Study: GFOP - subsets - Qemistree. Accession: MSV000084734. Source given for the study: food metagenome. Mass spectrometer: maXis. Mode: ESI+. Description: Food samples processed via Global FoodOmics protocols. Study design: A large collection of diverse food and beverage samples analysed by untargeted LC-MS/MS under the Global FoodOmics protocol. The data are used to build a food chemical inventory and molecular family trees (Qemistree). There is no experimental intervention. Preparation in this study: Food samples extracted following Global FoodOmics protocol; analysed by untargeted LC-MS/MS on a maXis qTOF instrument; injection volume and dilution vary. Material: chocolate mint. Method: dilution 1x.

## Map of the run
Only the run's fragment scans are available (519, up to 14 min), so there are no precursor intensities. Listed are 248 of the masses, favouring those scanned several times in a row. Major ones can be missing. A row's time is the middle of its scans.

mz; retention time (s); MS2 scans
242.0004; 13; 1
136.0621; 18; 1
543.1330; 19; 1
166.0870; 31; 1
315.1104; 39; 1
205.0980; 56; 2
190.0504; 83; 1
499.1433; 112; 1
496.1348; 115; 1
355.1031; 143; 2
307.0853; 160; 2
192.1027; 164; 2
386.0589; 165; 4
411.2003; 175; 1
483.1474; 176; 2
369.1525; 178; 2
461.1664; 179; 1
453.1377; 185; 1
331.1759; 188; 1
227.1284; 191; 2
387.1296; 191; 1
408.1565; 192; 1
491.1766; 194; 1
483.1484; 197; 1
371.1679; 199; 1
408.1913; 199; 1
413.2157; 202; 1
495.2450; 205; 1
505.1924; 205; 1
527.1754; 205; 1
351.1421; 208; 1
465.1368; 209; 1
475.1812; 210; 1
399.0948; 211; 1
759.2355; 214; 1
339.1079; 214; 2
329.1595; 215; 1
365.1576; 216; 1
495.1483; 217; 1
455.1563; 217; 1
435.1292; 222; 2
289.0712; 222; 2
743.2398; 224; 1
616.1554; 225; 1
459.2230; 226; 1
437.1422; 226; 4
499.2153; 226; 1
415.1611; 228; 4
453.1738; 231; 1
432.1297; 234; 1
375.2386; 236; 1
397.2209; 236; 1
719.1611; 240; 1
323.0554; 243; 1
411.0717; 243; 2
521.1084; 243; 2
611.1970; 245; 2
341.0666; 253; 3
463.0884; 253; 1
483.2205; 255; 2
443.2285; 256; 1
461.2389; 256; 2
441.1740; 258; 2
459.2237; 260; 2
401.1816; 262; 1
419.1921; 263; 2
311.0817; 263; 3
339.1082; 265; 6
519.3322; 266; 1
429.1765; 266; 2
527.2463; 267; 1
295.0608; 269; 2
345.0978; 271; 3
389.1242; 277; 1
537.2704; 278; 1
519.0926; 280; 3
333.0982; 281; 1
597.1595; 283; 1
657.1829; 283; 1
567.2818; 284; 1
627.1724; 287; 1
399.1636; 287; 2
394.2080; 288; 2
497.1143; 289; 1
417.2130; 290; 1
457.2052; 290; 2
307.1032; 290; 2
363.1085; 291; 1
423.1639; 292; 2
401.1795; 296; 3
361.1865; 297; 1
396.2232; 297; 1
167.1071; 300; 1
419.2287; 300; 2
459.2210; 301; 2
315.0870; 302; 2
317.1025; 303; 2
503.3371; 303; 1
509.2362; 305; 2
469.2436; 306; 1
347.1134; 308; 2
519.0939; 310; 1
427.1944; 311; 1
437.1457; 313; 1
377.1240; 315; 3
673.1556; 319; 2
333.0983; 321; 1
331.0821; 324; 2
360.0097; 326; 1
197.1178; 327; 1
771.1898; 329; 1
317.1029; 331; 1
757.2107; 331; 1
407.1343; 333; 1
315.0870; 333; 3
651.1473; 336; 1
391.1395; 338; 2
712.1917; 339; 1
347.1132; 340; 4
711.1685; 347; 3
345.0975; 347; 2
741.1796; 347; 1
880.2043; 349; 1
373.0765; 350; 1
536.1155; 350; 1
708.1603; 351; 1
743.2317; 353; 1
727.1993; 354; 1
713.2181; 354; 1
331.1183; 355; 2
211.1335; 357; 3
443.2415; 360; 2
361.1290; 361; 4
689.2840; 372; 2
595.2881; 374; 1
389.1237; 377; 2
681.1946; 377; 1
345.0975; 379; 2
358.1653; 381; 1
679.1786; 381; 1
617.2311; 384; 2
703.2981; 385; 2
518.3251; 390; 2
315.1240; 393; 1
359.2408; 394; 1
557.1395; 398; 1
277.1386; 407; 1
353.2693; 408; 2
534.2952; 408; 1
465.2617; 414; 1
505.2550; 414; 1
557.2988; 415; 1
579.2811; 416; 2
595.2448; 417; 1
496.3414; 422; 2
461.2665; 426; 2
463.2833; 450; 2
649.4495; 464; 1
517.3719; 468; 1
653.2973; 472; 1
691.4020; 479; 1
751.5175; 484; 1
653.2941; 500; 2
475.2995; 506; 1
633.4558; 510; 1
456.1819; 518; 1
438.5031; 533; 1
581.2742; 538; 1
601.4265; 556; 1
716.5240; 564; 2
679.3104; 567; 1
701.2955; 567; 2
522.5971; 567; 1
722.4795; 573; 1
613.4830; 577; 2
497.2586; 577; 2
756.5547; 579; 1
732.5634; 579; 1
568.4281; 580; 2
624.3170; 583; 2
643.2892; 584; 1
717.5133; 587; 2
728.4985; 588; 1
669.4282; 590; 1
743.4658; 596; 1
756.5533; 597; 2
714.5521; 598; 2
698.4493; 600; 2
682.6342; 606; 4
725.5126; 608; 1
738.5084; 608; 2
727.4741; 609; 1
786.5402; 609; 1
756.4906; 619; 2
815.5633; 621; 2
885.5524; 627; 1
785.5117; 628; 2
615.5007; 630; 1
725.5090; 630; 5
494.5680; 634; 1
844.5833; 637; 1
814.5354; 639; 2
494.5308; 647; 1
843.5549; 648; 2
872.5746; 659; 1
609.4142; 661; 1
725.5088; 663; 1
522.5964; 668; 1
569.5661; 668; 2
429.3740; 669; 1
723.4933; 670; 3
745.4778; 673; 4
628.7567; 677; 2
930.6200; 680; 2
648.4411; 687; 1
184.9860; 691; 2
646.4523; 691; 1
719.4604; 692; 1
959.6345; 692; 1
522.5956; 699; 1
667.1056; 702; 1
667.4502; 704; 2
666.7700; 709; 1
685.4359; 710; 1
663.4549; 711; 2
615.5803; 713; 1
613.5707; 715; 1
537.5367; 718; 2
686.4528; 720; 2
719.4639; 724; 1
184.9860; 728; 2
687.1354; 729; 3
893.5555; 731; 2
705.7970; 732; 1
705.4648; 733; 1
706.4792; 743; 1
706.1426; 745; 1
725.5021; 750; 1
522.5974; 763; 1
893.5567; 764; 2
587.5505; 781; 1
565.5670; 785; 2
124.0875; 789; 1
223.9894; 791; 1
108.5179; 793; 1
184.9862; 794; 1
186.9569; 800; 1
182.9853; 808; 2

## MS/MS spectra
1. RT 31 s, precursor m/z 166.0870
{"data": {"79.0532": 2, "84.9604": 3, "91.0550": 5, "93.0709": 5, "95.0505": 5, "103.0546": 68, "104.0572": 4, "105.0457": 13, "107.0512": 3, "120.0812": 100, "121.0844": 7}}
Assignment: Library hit: Phenylalanine; C9H11NO2; [M+H]+; NC(Cc1ccccc1)C(=O)O.
Annotated peaks:
- 91.0550 C7H7+ benzyl/tropylium
- 93.0709 C7H9+
- 103.0546 C8H7+
- 120.0812 C8H10N+ phenylalanine immonium

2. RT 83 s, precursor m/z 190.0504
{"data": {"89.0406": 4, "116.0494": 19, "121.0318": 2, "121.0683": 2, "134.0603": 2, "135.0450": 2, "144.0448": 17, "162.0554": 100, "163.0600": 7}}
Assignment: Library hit: Kynurenic acid; C10H7NO3; [M+H]+; O=C(O)c1cc(=O)c2ccccc2[nH]1. Ambiguous: 1-oxo-1,2-dihydroisoquinoline-3-carboxylic acid (O=C(O)c1cc2ccccc2c(=O)[nH]1) fits too.
Annotated peaks:
- 116.0494 C8H6N+
- 134.0603 C8H8NO+
- 144.0448 C9H6NO+
- 162.0554 C9H8NO2+

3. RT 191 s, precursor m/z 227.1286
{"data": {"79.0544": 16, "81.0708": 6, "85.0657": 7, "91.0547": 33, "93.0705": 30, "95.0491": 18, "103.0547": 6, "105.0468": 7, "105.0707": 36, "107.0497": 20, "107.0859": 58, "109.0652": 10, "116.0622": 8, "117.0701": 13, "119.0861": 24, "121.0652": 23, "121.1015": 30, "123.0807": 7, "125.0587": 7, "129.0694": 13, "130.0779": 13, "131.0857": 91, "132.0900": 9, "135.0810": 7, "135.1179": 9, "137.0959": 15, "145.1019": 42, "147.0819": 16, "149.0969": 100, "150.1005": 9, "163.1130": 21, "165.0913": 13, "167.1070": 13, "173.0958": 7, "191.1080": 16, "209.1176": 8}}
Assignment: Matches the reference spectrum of 12-hydroxyjasmonic acid. Formula C12H18O4, ion [M+H]+, structure C1(=O)CCC(CC(=O)O)C1CC=CCCO.
Annotated peaks:
- 79.0544 C6H7+
- 81.0708 C6H9+
- 85.0657 C5H9O+
- 91.0547 C7H7+
- 93.0705 C7H9+
- 95.0491 C6H7O+
- 103.0547 C8H7+
- 105.0707 C8H9+
- 107.0497 C7H7O+
- 107.0859 C8H11+
- 109.0652 C7H9O+
- 117.0701 C9H9+
- 119.0861 C9H11+
- 121.0652 C8H9O+
- 121.1015 C9H13+
- 123.0807 C8H11O+
- 129.0694 C10H9+
- 130.0779 C10H10+•
- 131.0857 C10H11+
- 135.1179 C10H15+
- 137.0959 C9H13O+
- 145.1019 C11H13+
- 149.0969 C10H13O+
- 163.1130 C11H15O+
- 165.0913 C10H13O2+
- 167.1070 C10H15O2+
- 173.0958 C12H13O+
- 191.1080 C12H15O2+
- 209.1176 C12H17O3+

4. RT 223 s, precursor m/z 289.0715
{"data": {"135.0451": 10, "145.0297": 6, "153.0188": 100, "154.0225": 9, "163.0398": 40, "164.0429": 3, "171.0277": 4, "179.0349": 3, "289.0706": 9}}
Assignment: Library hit: Eriodictyol; C15H12O6; [M+H]+; C1C(=O)c2c(O)cc(O)cc2OC1c1ccc(O)c(O)c1. The spectrum does not separate it from O=C1c2cc(O)cc(O)c2OCC1c1ccc(O)c(O)c1.
Annotated peaks:
- 135.0451 C8H7O2+
- 145.0297 C9H5O2+
- 153.0188 C7H5O4+
- 163.0398 C9H7O3+
- 179.0349 C9H7O4+
- 289.0706 precursor

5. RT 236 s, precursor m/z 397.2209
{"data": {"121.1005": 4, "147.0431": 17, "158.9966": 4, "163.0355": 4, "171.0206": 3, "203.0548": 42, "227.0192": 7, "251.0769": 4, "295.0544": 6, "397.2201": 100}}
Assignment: Tentatively Tsangane L 3-glucoside, CC1=C(CCC(C)O)C(C)(C)CC(OC2OC(CO)C(O)C(O)C2O)C1 or a related isomer (C19H34O7, [M+Na]+). Likely class: Prenol lipids. This ion alone may not settle the call.
Annotated peaks:
- 203.0548 C8H11O6+
- 397.2201 precursor

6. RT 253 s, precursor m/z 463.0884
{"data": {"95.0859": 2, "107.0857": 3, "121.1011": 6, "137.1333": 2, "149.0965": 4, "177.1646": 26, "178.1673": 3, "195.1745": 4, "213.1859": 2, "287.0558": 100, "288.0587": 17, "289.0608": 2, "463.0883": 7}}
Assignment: [M+H]+ of C21H18O12; probably Luteolin 7-glucuronide, O=C(O)C1OC(Oc2cc(O)c3c(=O)cc(-c4ccc(O)c(O)c4)oc3c2)C(O)C(O)C1O or a near isomer. Likely class: Flavonoids.
Annotated peaks:
- 121.1011 C9H13+
- 287.0558 C15H11O6+
- 463.0883 precursor

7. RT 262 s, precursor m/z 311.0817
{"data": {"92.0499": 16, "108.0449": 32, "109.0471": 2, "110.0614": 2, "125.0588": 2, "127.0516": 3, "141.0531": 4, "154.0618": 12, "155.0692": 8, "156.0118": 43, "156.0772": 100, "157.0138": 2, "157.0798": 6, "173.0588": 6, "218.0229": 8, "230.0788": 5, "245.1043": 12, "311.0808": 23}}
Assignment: [M+H]+ of C12H14N4O4S, probably Sulfadimethoxine, COc1cc(NS(=O)(=O)c2ccc(N)cc2)nc(OC)n1.
Structure candidates for C12H14N4O4S [M+H]+, most likely first:
- Sulfadimethoxine, COc1cc(NS(=O)(=O)c2ccc(N)cc2)nc(OC)n1 0.79
- sulphamoprine, COc1cc(OC)nc(NS(=O)(=O)c2ccc(N)cc2)n1 0.09
- Sulfadoxine, COc1ncnc(NS(=O)(=O)c2ccc(N)cc2)c1OC 0.05
- not listed 0.07
Annotated peaks:
- 92.0499 C6H6N+
- 108.0449 C6H6NO+
- 154.0618 C6H8N3O2+
- 156.0118 C6H6NO2S+
- 156.0772 C6H10N3O2+
- 218.0229 C6H8N3O4S+
- 245.1043 C12H13N4O2+
- 311.0808 precursor

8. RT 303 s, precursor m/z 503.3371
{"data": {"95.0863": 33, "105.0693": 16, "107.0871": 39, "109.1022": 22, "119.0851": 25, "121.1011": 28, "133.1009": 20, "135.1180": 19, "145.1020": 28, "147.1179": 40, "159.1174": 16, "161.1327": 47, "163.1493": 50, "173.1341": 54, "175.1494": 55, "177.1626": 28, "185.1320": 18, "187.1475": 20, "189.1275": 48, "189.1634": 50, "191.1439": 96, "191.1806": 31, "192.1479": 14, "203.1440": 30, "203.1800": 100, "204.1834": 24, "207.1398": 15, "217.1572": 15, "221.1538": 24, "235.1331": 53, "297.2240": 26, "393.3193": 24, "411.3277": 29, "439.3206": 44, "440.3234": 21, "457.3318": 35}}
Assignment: Tentatively Medicagenic acid, CC1(C)CCC2(C(=O)O)CCC3(C)C(=CCC4C5(C)CC(O)C(O)C(C)(C(=O)O)C5CCC43C)C2C1 (C30H46O6, [M+H]+).
Structure candidates for C30H46O6 [M+H]+, most likely first:
- Medicagenic acid, CC1(C)CCC2(C(=O)O)CCC3(C)C(=CCC4C5(C)CC(O)C(O)C(C)(C(=O)O)C5CCC43C)C2C1 0.68
- not listed 0.32
Annotated peaks:
- 95.0863 C7H11+
- 105.0693 C8H9+
- 109.1022 C8H13+
- 119.0851 C9H11+
- 121.1011 C9H13+
- 133.1009 C10H13+
- 135.1180 C10H15+
- 145.1020 C11H13+
- 147.1179 C11H15+
- 159.1174 C12H15+
- 161.1327 C12H17+
- 163.1493 C12H19+
- 175.1494 C13H19+
- 185.1320 C14H17+
- 189.1275 C13H17O+
- 189.1634 C14H21+
- 191.1439 C13H19O+
- 191.1806 C14H23+
- 203.1440 C14H19O+
- 203.1800 C15H23+
- 221.1538 C14H21O2+
- 235.1331 C14H19O3+
- 411.3277 C28H43O2+
- 439.3206 C29H43O3+
- 457.3318 C29H45O4+

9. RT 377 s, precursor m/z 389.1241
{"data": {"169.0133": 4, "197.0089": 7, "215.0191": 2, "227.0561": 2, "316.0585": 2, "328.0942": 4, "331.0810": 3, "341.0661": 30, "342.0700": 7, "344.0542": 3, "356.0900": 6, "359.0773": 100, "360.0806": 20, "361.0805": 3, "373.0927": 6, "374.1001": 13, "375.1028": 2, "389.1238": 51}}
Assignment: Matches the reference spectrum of 5-Demethylnobiletin. Formula C20H20O8, ion [M+H]+, structure COc1ccc(-c2cc(=O)c3c(O)c(OC)c(OC)c(OC)c3o2)cc1OC.
Annotated peaks:
- 169.0133 C7H5O5+
- 197.0089 C8H5O6+
- 215.0191 C8H7O7+
- 227.0561 C10H11O6+
- 331.0810 C17H15O7+
- 341.0661 C18H13O7+
- 359.0773 C18H15O8+
- 373.0927 C19H17O8+
- 374.1001 C19H18O8+•
- 389.1238 precursor

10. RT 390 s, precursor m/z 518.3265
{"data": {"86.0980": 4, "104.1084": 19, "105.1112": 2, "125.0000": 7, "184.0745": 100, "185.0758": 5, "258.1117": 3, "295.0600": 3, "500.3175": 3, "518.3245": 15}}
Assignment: Lipid: LPC 18:3 (C26H48NO7P, [M+H]+).
Annotated peaks:
- 125.0000 C2H6O4P+
- 184.0745 C5H15NO4P+
- 518.3245 precursor

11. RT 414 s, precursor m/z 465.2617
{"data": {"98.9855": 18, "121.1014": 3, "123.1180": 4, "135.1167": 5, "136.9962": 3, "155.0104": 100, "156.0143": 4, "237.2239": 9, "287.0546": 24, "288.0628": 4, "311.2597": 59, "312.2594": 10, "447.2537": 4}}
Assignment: A weak lead: LPG 16:1, C22H43O9P, [M+H-H2O]+.
Annotated peaks:
- 135.1167 C10H15+
- 155.0104 C3H8O5P+
- 311.2597 C19H35O3+
- 447.2537 C22H40O7P+

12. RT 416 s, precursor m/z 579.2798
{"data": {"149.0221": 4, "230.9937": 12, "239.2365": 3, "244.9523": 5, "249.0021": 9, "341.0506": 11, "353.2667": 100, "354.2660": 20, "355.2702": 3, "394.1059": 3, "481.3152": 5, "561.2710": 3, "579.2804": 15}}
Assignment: Probably SQMG 16:0, C25H48O11S, as [M+Na]+.
Annotated peaks:
- 353.2667 C19H38NaO4+
- 481.3152 C25H46NaO7+
- 579.2804 precursor

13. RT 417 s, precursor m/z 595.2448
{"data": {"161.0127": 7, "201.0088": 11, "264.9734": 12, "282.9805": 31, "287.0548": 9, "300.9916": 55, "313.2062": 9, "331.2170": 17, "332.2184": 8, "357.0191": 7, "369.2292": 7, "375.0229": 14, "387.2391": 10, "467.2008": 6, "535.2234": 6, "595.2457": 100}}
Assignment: A weak lead: LPG 22:6, C28H45O9P, [M+K]+. This ion alone may not settle the call.
Annotated peaks:
- 201.0088 C6H11KO3P+
- 287.0548 C15H11O6+
- 369.2292 C20H33O6+
- 535.2234 C26H41KO7P+
- 595.2457 precursor

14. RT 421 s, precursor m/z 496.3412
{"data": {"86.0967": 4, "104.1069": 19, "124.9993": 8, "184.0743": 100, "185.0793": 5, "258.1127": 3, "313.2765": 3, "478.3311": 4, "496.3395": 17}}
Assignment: Fragments are those of a lysophosphatidylcholine. Mass fits LPC 16:0, C24H50NO7P, as [M+H]+.
Annotated peaks:
- 86.0967 C5H12N+
- 104.1069 C5H14NO+
- 124.9993 C2H6O4P+
- 184.0743 C5H15NO4P+
- 496.3395 precursor

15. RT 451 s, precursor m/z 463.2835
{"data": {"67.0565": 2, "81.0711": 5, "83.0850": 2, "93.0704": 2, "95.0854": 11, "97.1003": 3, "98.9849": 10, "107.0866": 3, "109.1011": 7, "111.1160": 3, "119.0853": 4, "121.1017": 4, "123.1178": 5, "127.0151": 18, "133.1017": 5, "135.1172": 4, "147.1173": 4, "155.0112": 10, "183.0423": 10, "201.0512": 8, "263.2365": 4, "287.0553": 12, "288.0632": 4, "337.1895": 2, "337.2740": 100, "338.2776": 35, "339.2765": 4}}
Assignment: Tentatively CCCCCC=CCC=CCCCCCCCC(=O)OCC(O)COP(=O)(O)OCC or a related isomer (C23H43O7P, [M+H]+). Likely class: Glycerophospholipids.
Structure candidates for C23H43O7P [M+H]+, most likely first:
- CCCCCC=CCC=CCCCCCCCC(=O)OCC(O)COP(=O)(O)OCC 0.41
- CCCCCC=CCC=CCCCCCCCC(=O)OC(CO)COP(=O)(O)OCC (in silico) 0.05
- not listed 0.54
Annotated peaks:
- 81.0711 C6H9+
- 95.0854 C7H11+
- 98.9849 H4O4P+
- 109.1011 C8H13+
- 119.0853 C9H11+
- 123.1178 C9H15+
- 127.0151 C2H8O4P+
- 133.1017 C10H13+
- 135.1172 C10H15+
- 147.1173 C11H15+
- 155.0112 C3H8O5P+
- 183.0423 C5H12O5P+
- 263.2365 C18H31O+
- 337.2740 C21H37O3+

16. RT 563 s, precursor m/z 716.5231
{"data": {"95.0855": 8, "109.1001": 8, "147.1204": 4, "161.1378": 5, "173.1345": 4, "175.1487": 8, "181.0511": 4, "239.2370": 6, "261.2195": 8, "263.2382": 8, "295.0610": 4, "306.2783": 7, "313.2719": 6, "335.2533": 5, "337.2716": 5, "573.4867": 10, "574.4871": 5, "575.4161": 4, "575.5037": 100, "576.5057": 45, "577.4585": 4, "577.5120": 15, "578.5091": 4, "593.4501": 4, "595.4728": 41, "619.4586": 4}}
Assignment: PE 34:2, C39H74NO8P, [M+H]+; phosphatidylethanolamine by its class-specific fragments.
Annotated peaks:
- 95.0855 C7H11+
- 175.1487 C13H19+
- 239.2370 C16H31O+
- 263.2382 C18H31O+
- 575.5037 C37H67O4+
- 595.4728 C32H68O7P+

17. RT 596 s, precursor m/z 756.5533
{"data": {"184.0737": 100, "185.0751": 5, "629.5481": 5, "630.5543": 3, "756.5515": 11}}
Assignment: Fragments are those of a phosphatidylcholine. Mass fits PC 34:3, C42H78NO8P, as [M+H]+.
Annotated peaks:
- 184.0737 C5H15NO4P+
- 756.5515 precursor

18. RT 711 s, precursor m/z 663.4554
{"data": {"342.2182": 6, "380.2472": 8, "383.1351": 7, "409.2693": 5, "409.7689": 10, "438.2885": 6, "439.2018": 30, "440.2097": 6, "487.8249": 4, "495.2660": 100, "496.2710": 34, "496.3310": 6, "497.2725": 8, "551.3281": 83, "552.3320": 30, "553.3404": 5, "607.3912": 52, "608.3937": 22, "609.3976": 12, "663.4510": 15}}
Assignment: Putatively Tris(2,4-di-tert-butylphenyl)phosphate (C42H63O4P, [M+H]+): CC(C)(C)c1ccc(OP(=O)(Oc2ccc(C(C)(C)C)cc2C(C)(C)C)Oc2ccc(C(C)(C)C)cc2C(C)(C)C)c(C(C)(C)C)c1.
Annotated peaks:
- 495.2660 C30H40O4P+
- 551.3281 C34H48O4P+
- 607.3912 C38H56O4P+
- 663.4510 precursor

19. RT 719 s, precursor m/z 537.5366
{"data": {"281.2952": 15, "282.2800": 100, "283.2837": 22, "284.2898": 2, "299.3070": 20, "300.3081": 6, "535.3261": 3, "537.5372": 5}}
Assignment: Tentatively N-[2-(hexadecanoylamino)ethyl]hexadecanamide, CCCCCCCCCCCCCCCC(=O)NCCNC(=O)CCCCCCCCCCCCCCC or a related isomer (C34H68N2O2, [M+H]+).
Annotated peaks:
- 281.2952 C18H37N2+
- 282.2800 C18H36NO+
- 299.3070 C18H39N2O+
- 537.5372 precursor

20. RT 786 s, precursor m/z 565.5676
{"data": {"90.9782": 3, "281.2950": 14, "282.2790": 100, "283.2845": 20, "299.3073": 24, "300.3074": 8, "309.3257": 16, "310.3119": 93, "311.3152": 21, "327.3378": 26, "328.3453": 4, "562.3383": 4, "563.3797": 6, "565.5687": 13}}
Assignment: Tentatively N-[2-(hexadecanoylamino)ethyl]octadecanamide, CCCCCCCCCCCCCCCCCC(=O)NCCNC(=O)CCCCCCCCCCCCCCC or a related isomer (C36H72N2O2, [M+H]+).
Annotated peaks:
- 281.2950 C18H37N2+
- 282.2790 C18H36NO+
- 299.3073 C18H39N2O+
- 310.3119 C20H40NO+
- 327.3378 C20H43N2O+
- 565.5687 precursor

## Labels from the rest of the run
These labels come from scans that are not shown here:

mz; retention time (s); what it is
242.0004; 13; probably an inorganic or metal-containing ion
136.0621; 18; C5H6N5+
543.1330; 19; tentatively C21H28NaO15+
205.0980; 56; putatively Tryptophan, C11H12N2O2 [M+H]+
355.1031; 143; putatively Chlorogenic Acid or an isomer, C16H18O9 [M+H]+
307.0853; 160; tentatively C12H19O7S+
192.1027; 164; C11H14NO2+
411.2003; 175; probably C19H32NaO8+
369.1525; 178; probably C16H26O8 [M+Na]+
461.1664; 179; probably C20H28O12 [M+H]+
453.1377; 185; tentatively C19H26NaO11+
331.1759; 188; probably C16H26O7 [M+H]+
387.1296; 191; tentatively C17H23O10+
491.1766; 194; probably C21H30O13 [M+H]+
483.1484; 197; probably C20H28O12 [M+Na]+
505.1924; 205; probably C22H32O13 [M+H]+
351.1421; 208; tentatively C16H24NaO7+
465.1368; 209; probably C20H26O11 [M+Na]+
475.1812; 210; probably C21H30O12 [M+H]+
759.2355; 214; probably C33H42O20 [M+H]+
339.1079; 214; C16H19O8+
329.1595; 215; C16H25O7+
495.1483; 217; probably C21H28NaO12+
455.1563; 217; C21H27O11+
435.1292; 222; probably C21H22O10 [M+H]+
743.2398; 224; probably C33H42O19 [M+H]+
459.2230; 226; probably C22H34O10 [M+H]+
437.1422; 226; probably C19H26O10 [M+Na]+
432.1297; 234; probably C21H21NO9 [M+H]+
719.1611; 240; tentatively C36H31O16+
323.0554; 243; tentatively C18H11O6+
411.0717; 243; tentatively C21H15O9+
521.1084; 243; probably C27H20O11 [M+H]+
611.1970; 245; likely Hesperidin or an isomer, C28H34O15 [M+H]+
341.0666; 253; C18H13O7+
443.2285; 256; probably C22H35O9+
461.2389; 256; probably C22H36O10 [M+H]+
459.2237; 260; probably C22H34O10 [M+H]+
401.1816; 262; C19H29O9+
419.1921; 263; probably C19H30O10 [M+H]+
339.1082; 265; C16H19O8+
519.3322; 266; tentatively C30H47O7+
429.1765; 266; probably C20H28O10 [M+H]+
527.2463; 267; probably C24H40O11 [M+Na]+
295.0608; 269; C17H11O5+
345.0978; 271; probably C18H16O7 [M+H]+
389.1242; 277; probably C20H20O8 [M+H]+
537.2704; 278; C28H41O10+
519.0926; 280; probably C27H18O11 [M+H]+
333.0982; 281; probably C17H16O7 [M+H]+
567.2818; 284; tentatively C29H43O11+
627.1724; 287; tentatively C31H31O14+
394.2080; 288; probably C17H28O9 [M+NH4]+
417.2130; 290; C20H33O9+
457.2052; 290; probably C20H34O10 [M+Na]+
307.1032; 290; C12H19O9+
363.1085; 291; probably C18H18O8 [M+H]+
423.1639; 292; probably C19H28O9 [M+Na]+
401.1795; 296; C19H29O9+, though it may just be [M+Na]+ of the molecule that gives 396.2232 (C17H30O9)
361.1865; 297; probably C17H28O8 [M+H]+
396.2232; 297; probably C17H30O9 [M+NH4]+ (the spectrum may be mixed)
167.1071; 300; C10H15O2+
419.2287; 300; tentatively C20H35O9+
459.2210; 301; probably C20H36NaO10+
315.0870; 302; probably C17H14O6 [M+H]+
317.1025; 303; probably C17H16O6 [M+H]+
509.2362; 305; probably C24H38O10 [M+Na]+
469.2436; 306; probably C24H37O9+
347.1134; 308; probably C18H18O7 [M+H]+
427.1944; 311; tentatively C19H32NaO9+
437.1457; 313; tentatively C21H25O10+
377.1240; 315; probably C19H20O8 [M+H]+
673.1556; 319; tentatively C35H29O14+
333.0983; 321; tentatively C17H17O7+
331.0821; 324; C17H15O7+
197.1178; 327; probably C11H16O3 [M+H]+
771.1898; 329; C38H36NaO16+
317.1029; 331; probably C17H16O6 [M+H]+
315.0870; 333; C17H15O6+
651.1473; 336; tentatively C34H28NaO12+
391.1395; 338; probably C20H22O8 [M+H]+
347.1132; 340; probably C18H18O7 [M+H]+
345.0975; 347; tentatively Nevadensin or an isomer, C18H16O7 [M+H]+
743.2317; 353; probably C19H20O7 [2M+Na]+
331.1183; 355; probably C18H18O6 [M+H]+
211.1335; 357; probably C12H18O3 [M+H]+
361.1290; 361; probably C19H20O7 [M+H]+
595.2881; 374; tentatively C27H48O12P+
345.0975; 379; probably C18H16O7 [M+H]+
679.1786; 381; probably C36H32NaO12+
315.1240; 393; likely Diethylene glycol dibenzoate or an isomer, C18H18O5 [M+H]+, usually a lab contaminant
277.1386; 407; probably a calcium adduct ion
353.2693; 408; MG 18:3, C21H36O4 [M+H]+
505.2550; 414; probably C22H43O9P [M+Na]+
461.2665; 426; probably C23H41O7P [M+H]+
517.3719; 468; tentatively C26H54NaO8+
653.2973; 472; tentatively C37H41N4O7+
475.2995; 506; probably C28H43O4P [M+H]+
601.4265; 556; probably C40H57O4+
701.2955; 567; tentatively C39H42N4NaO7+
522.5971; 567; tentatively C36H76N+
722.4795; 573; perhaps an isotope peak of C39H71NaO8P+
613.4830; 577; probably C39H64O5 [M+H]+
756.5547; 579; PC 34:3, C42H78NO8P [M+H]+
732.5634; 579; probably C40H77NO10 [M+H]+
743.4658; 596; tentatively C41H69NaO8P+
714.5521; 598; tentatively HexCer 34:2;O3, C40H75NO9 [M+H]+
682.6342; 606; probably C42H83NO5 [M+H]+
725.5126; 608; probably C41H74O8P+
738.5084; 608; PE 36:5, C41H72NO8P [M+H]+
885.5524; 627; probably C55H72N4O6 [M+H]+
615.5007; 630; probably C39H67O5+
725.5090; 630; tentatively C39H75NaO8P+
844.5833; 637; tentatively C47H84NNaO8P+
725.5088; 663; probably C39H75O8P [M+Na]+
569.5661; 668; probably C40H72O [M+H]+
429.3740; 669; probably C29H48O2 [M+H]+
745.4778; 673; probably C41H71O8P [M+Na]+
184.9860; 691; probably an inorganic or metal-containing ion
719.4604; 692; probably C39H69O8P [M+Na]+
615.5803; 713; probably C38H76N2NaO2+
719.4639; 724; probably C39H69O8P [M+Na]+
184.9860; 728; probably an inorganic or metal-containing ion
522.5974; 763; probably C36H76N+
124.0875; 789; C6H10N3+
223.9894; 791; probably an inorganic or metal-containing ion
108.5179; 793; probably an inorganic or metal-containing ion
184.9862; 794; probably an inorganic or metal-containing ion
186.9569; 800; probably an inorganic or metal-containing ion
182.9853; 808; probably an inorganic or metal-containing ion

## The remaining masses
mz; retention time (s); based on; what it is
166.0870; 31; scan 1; putatively Phenylalanine, C9H11NO2 [M+H]+
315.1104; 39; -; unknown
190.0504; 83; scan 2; putatively Kynurenic acid or an isomer, C10H7NO3 [M+H]+
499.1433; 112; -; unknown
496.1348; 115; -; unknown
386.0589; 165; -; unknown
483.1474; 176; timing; probably [M+Na]+ of the molecule that gives 461.1664 (C20H28O12)
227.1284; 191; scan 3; putatively 12-hydroxyjasmonic acid, C12H18O4 [M+H]+
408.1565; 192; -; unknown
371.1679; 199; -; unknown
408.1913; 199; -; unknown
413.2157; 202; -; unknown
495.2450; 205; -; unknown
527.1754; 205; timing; probably [M+Na]+ of the molecule that gives 505.1924 (C22H32O13)
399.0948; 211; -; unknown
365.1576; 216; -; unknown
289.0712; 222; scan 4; putatively Eriodictyol or an isomer, C15H12O6 [M+H]+
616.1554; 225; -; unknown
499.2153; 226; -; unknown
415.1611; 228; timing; probably [M+H]+ of the molecule that gives 437.1422 (C19H26O10)
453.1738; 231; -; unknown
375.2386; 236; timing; probably [M+H]+ of the molecule that gives 397.2209 (tentatively Tsangane L 3-glucoside or an isomer)
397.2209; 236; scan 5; tentatively Tsangane L 3-glucoside or an isomer, C19H34O7 [M+Na]+
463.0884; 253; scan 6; likely Luteolin 7-glucuronide or an isomer, C21H18O12 [M+H]+
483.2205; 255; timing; probably [M+Na]+ of the molecule that gives 461.2389 (C22H36O10)
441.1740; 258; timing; probably [M+Na]+ of the molecule that gives 419.1921 (C19H30O10)
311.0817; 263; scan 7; likely Sulfadimethoxine, C12H14N4O4S [M+H]+, often an added standard
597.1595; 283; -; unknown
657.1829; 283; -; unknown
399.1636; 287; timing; probably [M+Na]+ of the molecule that gives 394.2080 (C17H28O9)
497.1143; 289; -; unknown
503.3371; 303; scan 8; tentatively Medicagenic acid, C30H46O6 [M+H]+
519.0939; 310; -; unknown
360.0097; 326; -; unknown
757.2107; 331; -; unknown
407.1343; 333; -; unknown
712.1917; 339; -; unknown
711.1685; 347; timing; probably [2M+Na]+ of the molecule that gives 345.0975 (tentatively Nevadensin or an isomer)
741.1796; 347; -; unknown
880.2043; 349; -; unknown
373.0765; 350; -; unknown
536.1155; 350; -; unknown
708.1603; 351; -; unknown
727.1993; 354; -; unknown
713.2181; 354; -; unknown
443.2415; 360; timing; probably [2M+Na]+ of the molecule that gives 211.1335 (C12H18O3)
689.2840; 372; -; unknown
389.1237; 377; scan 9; putatively 5-Demethylnobiletin, C20H20O8 [M+H]+
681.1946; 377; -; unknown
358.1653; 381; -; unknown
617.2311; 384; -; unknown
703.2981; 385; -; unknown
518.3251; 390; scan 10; LPC 18:3, C26H48NO7P [M+H]+
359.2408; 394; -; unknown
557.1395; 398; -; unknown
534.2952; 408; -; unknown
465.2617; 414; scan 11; tentatively LPG 16:1, C22H43O9P [M+H-H2O]+
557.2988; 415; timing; probably [M+H]+ of the molecule that gives 579.2811 (likely SQMG 16:0)
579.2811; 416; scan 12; likely SQMG 16:0, C25H48O11S [M+Na]+
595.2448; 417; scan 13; tentatively LPG 22:6, C28H45O9P [M+K]+
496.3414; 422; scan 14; LPC 16:0, C24H50NO7P [M+H]+
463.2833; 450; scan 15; tentatively CCCCCC=CCC=CCCCCCCCC(=O)OCC(O)COP(=O)(O)OCC or an isomer, C23H43O7P [M+H]+
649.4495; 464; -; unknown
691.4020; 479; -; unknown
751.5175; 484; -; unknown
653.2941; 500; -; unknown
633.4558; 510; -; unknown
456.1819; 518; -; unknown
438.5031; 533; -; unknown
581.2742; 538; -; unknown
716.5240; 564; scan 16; PE 34:2, C39H74NO8P [M+H]+
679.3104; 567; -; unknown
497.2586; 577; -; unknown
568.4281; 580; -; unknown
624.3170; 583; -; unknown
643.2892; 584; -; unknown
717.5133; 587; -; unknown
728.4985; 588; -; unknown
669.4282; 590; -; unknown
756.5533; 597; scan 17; PC 34:3, C42H78NO8P [M+H]+
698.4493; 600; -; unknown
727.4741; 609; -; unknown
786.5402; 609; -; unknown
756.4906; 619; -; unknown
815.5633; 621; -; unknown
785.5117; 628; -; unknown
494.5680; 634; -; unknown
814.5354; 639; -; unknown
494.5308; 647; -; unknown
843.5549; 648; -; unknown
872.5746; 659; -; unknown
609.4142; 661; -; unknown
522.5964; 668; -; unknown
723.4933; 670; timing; probably [M+H]+ of the molecule that gives 745.4778 (C41H71O8P)
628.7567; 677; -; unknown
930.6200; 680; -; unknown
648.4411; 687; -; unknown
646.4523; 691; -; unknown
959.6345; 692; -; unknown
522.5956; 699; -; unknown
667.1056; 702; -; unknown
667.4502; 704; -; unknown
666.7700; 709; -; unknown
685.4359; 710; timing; probably [M+Na]+ of the molecule that gives 663.4549 (putatively Tris(2,4-di-tert-butylphenyl)phosphate), usually a lab contaminant
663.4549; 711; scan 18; putatively Tris(2,4-di-tert-butylphenyl)phosphate, C42H63O4P [M+H]+, usually a lab contaminant
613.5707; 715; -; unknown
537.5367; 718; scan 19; tentatively N-[2-(hexadecanoylamino)ethyl]hexadecanamide or an isomer, C34H68N2O2 [M+H]+, usually a lab contaminant
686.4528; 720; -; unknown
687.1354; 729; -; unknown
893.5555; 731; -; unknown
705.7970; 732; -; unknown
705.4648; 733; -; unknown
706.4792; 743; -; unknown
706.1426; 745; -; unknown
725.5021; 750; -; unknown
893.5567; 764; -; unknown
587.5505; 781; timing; probably [M+Na]+ of the molecule that gives 565.5670 (tentatively N-[2-(hexadecanoylamino)ethyl]octadecanamide or an isomer), usually a lab contaminant
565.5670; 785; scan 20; tentatively N-[2-(hexadecanoylamino)ethyl]octadecanamide or an isomer, C36H72N2O2 [M+H]+, usually a lab contaminant

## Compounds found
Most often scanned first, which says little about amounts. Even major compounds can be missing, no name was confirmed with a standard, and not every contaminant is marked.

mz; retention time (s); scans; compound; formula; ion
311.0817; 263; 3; likely Sulfadimethoxine, often an added standard; C12H14N4O4S; [M+H]+
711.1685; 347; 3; tentatively Nevadensin or an isomer; C18H16O7; probably [2M+Na]+
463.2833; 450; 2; tentatively CCCCCC=CCC=CCCCCCCCC(=O)OCC(O)COP(=O)(O)OCC or an isomer; C23H43O7P; [M+H]+
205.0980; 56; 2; putatively Tryptophan; C11H12N2O2; [M+H]+
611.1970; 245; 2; likely Hesperidin or an isomer; C28H34O15; [M+H]+
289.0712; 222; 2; putatively Eriodictyol or an isomer; C15H12O6; [M+H]+
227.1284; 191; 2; putatively 12-hydroxyjasmonic acid; C12H18O4; [M+H]+
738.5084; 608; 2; PE 36:5; C41H72NO8P; [M+H]+
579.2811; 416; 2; likely SQMG 16:0; C25H48O11S; [M+Na]+
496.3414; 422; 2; LPC 16:0; C24H50NO7P; [M+H]+
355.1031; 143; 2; putatively Chlorogenic Acid or an isomer; C16H18O9; [M+H]+
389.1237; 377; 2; putatively 5-Demethylnobiletin; C20H20O8; [M+H]+
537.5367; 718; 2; tentatively N-[2-(hexadecanoylamino)ethyl]hexadecanamide or an isomer, usually a lab contaminant; C34H68N2O2; [M+H]+
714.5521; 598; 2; tentatively HexCer 34:2;O3; C40H75NO9; [M+H]+
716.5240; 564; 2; PE 34:2; C39H74NO8P; [M+H]+
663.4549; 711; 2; putatively Tris(2,4-di-tert-butylphenyl)phosphate, usually a lab contaminant; C42H63O4P; [M+H]+
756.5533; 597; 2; PC 34:3; C42H78NO8P; [M+H]+
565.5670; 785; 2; tentatively N-[2-(hexadecanoylamino)ethyl]octadecanamide or an isomer, usually a lab contaminant; C36H72N2O2; [M+H]+
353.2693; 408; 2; MG 18:3; C21H36O4; [M+H]+
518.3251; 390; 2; LPC 18:3; C26H48NO7P; [M+H]+
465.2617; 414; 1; tentatively LPG 16:1; C22H43O9P; [M+H-H2O]+
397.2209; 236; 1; tentatively Tsangane L 3-glucoside or an isomer; C19H34O7; [M+Na]+
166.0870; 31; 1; putatively Phenylalanine; C9H11NO2; [M+H]+
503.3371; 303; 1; tentatively Medicagenic acid; C30H46O6; [M+H]+
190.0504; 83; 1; putatively Kynurenic acid or an isomer; C10H7NO3; [M+H]+
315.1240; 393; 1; likely Diethylene glycol dibenzoate or an isomer, usually a lab contaminant; C18H18O5; [M+H]+
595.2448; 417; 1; tentatively LPG 22:6; C28H45O9P; [M+K]+
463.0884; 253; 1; likely Luteolin 7-glucuronide or an isomer; C21H18O12; [M+H]+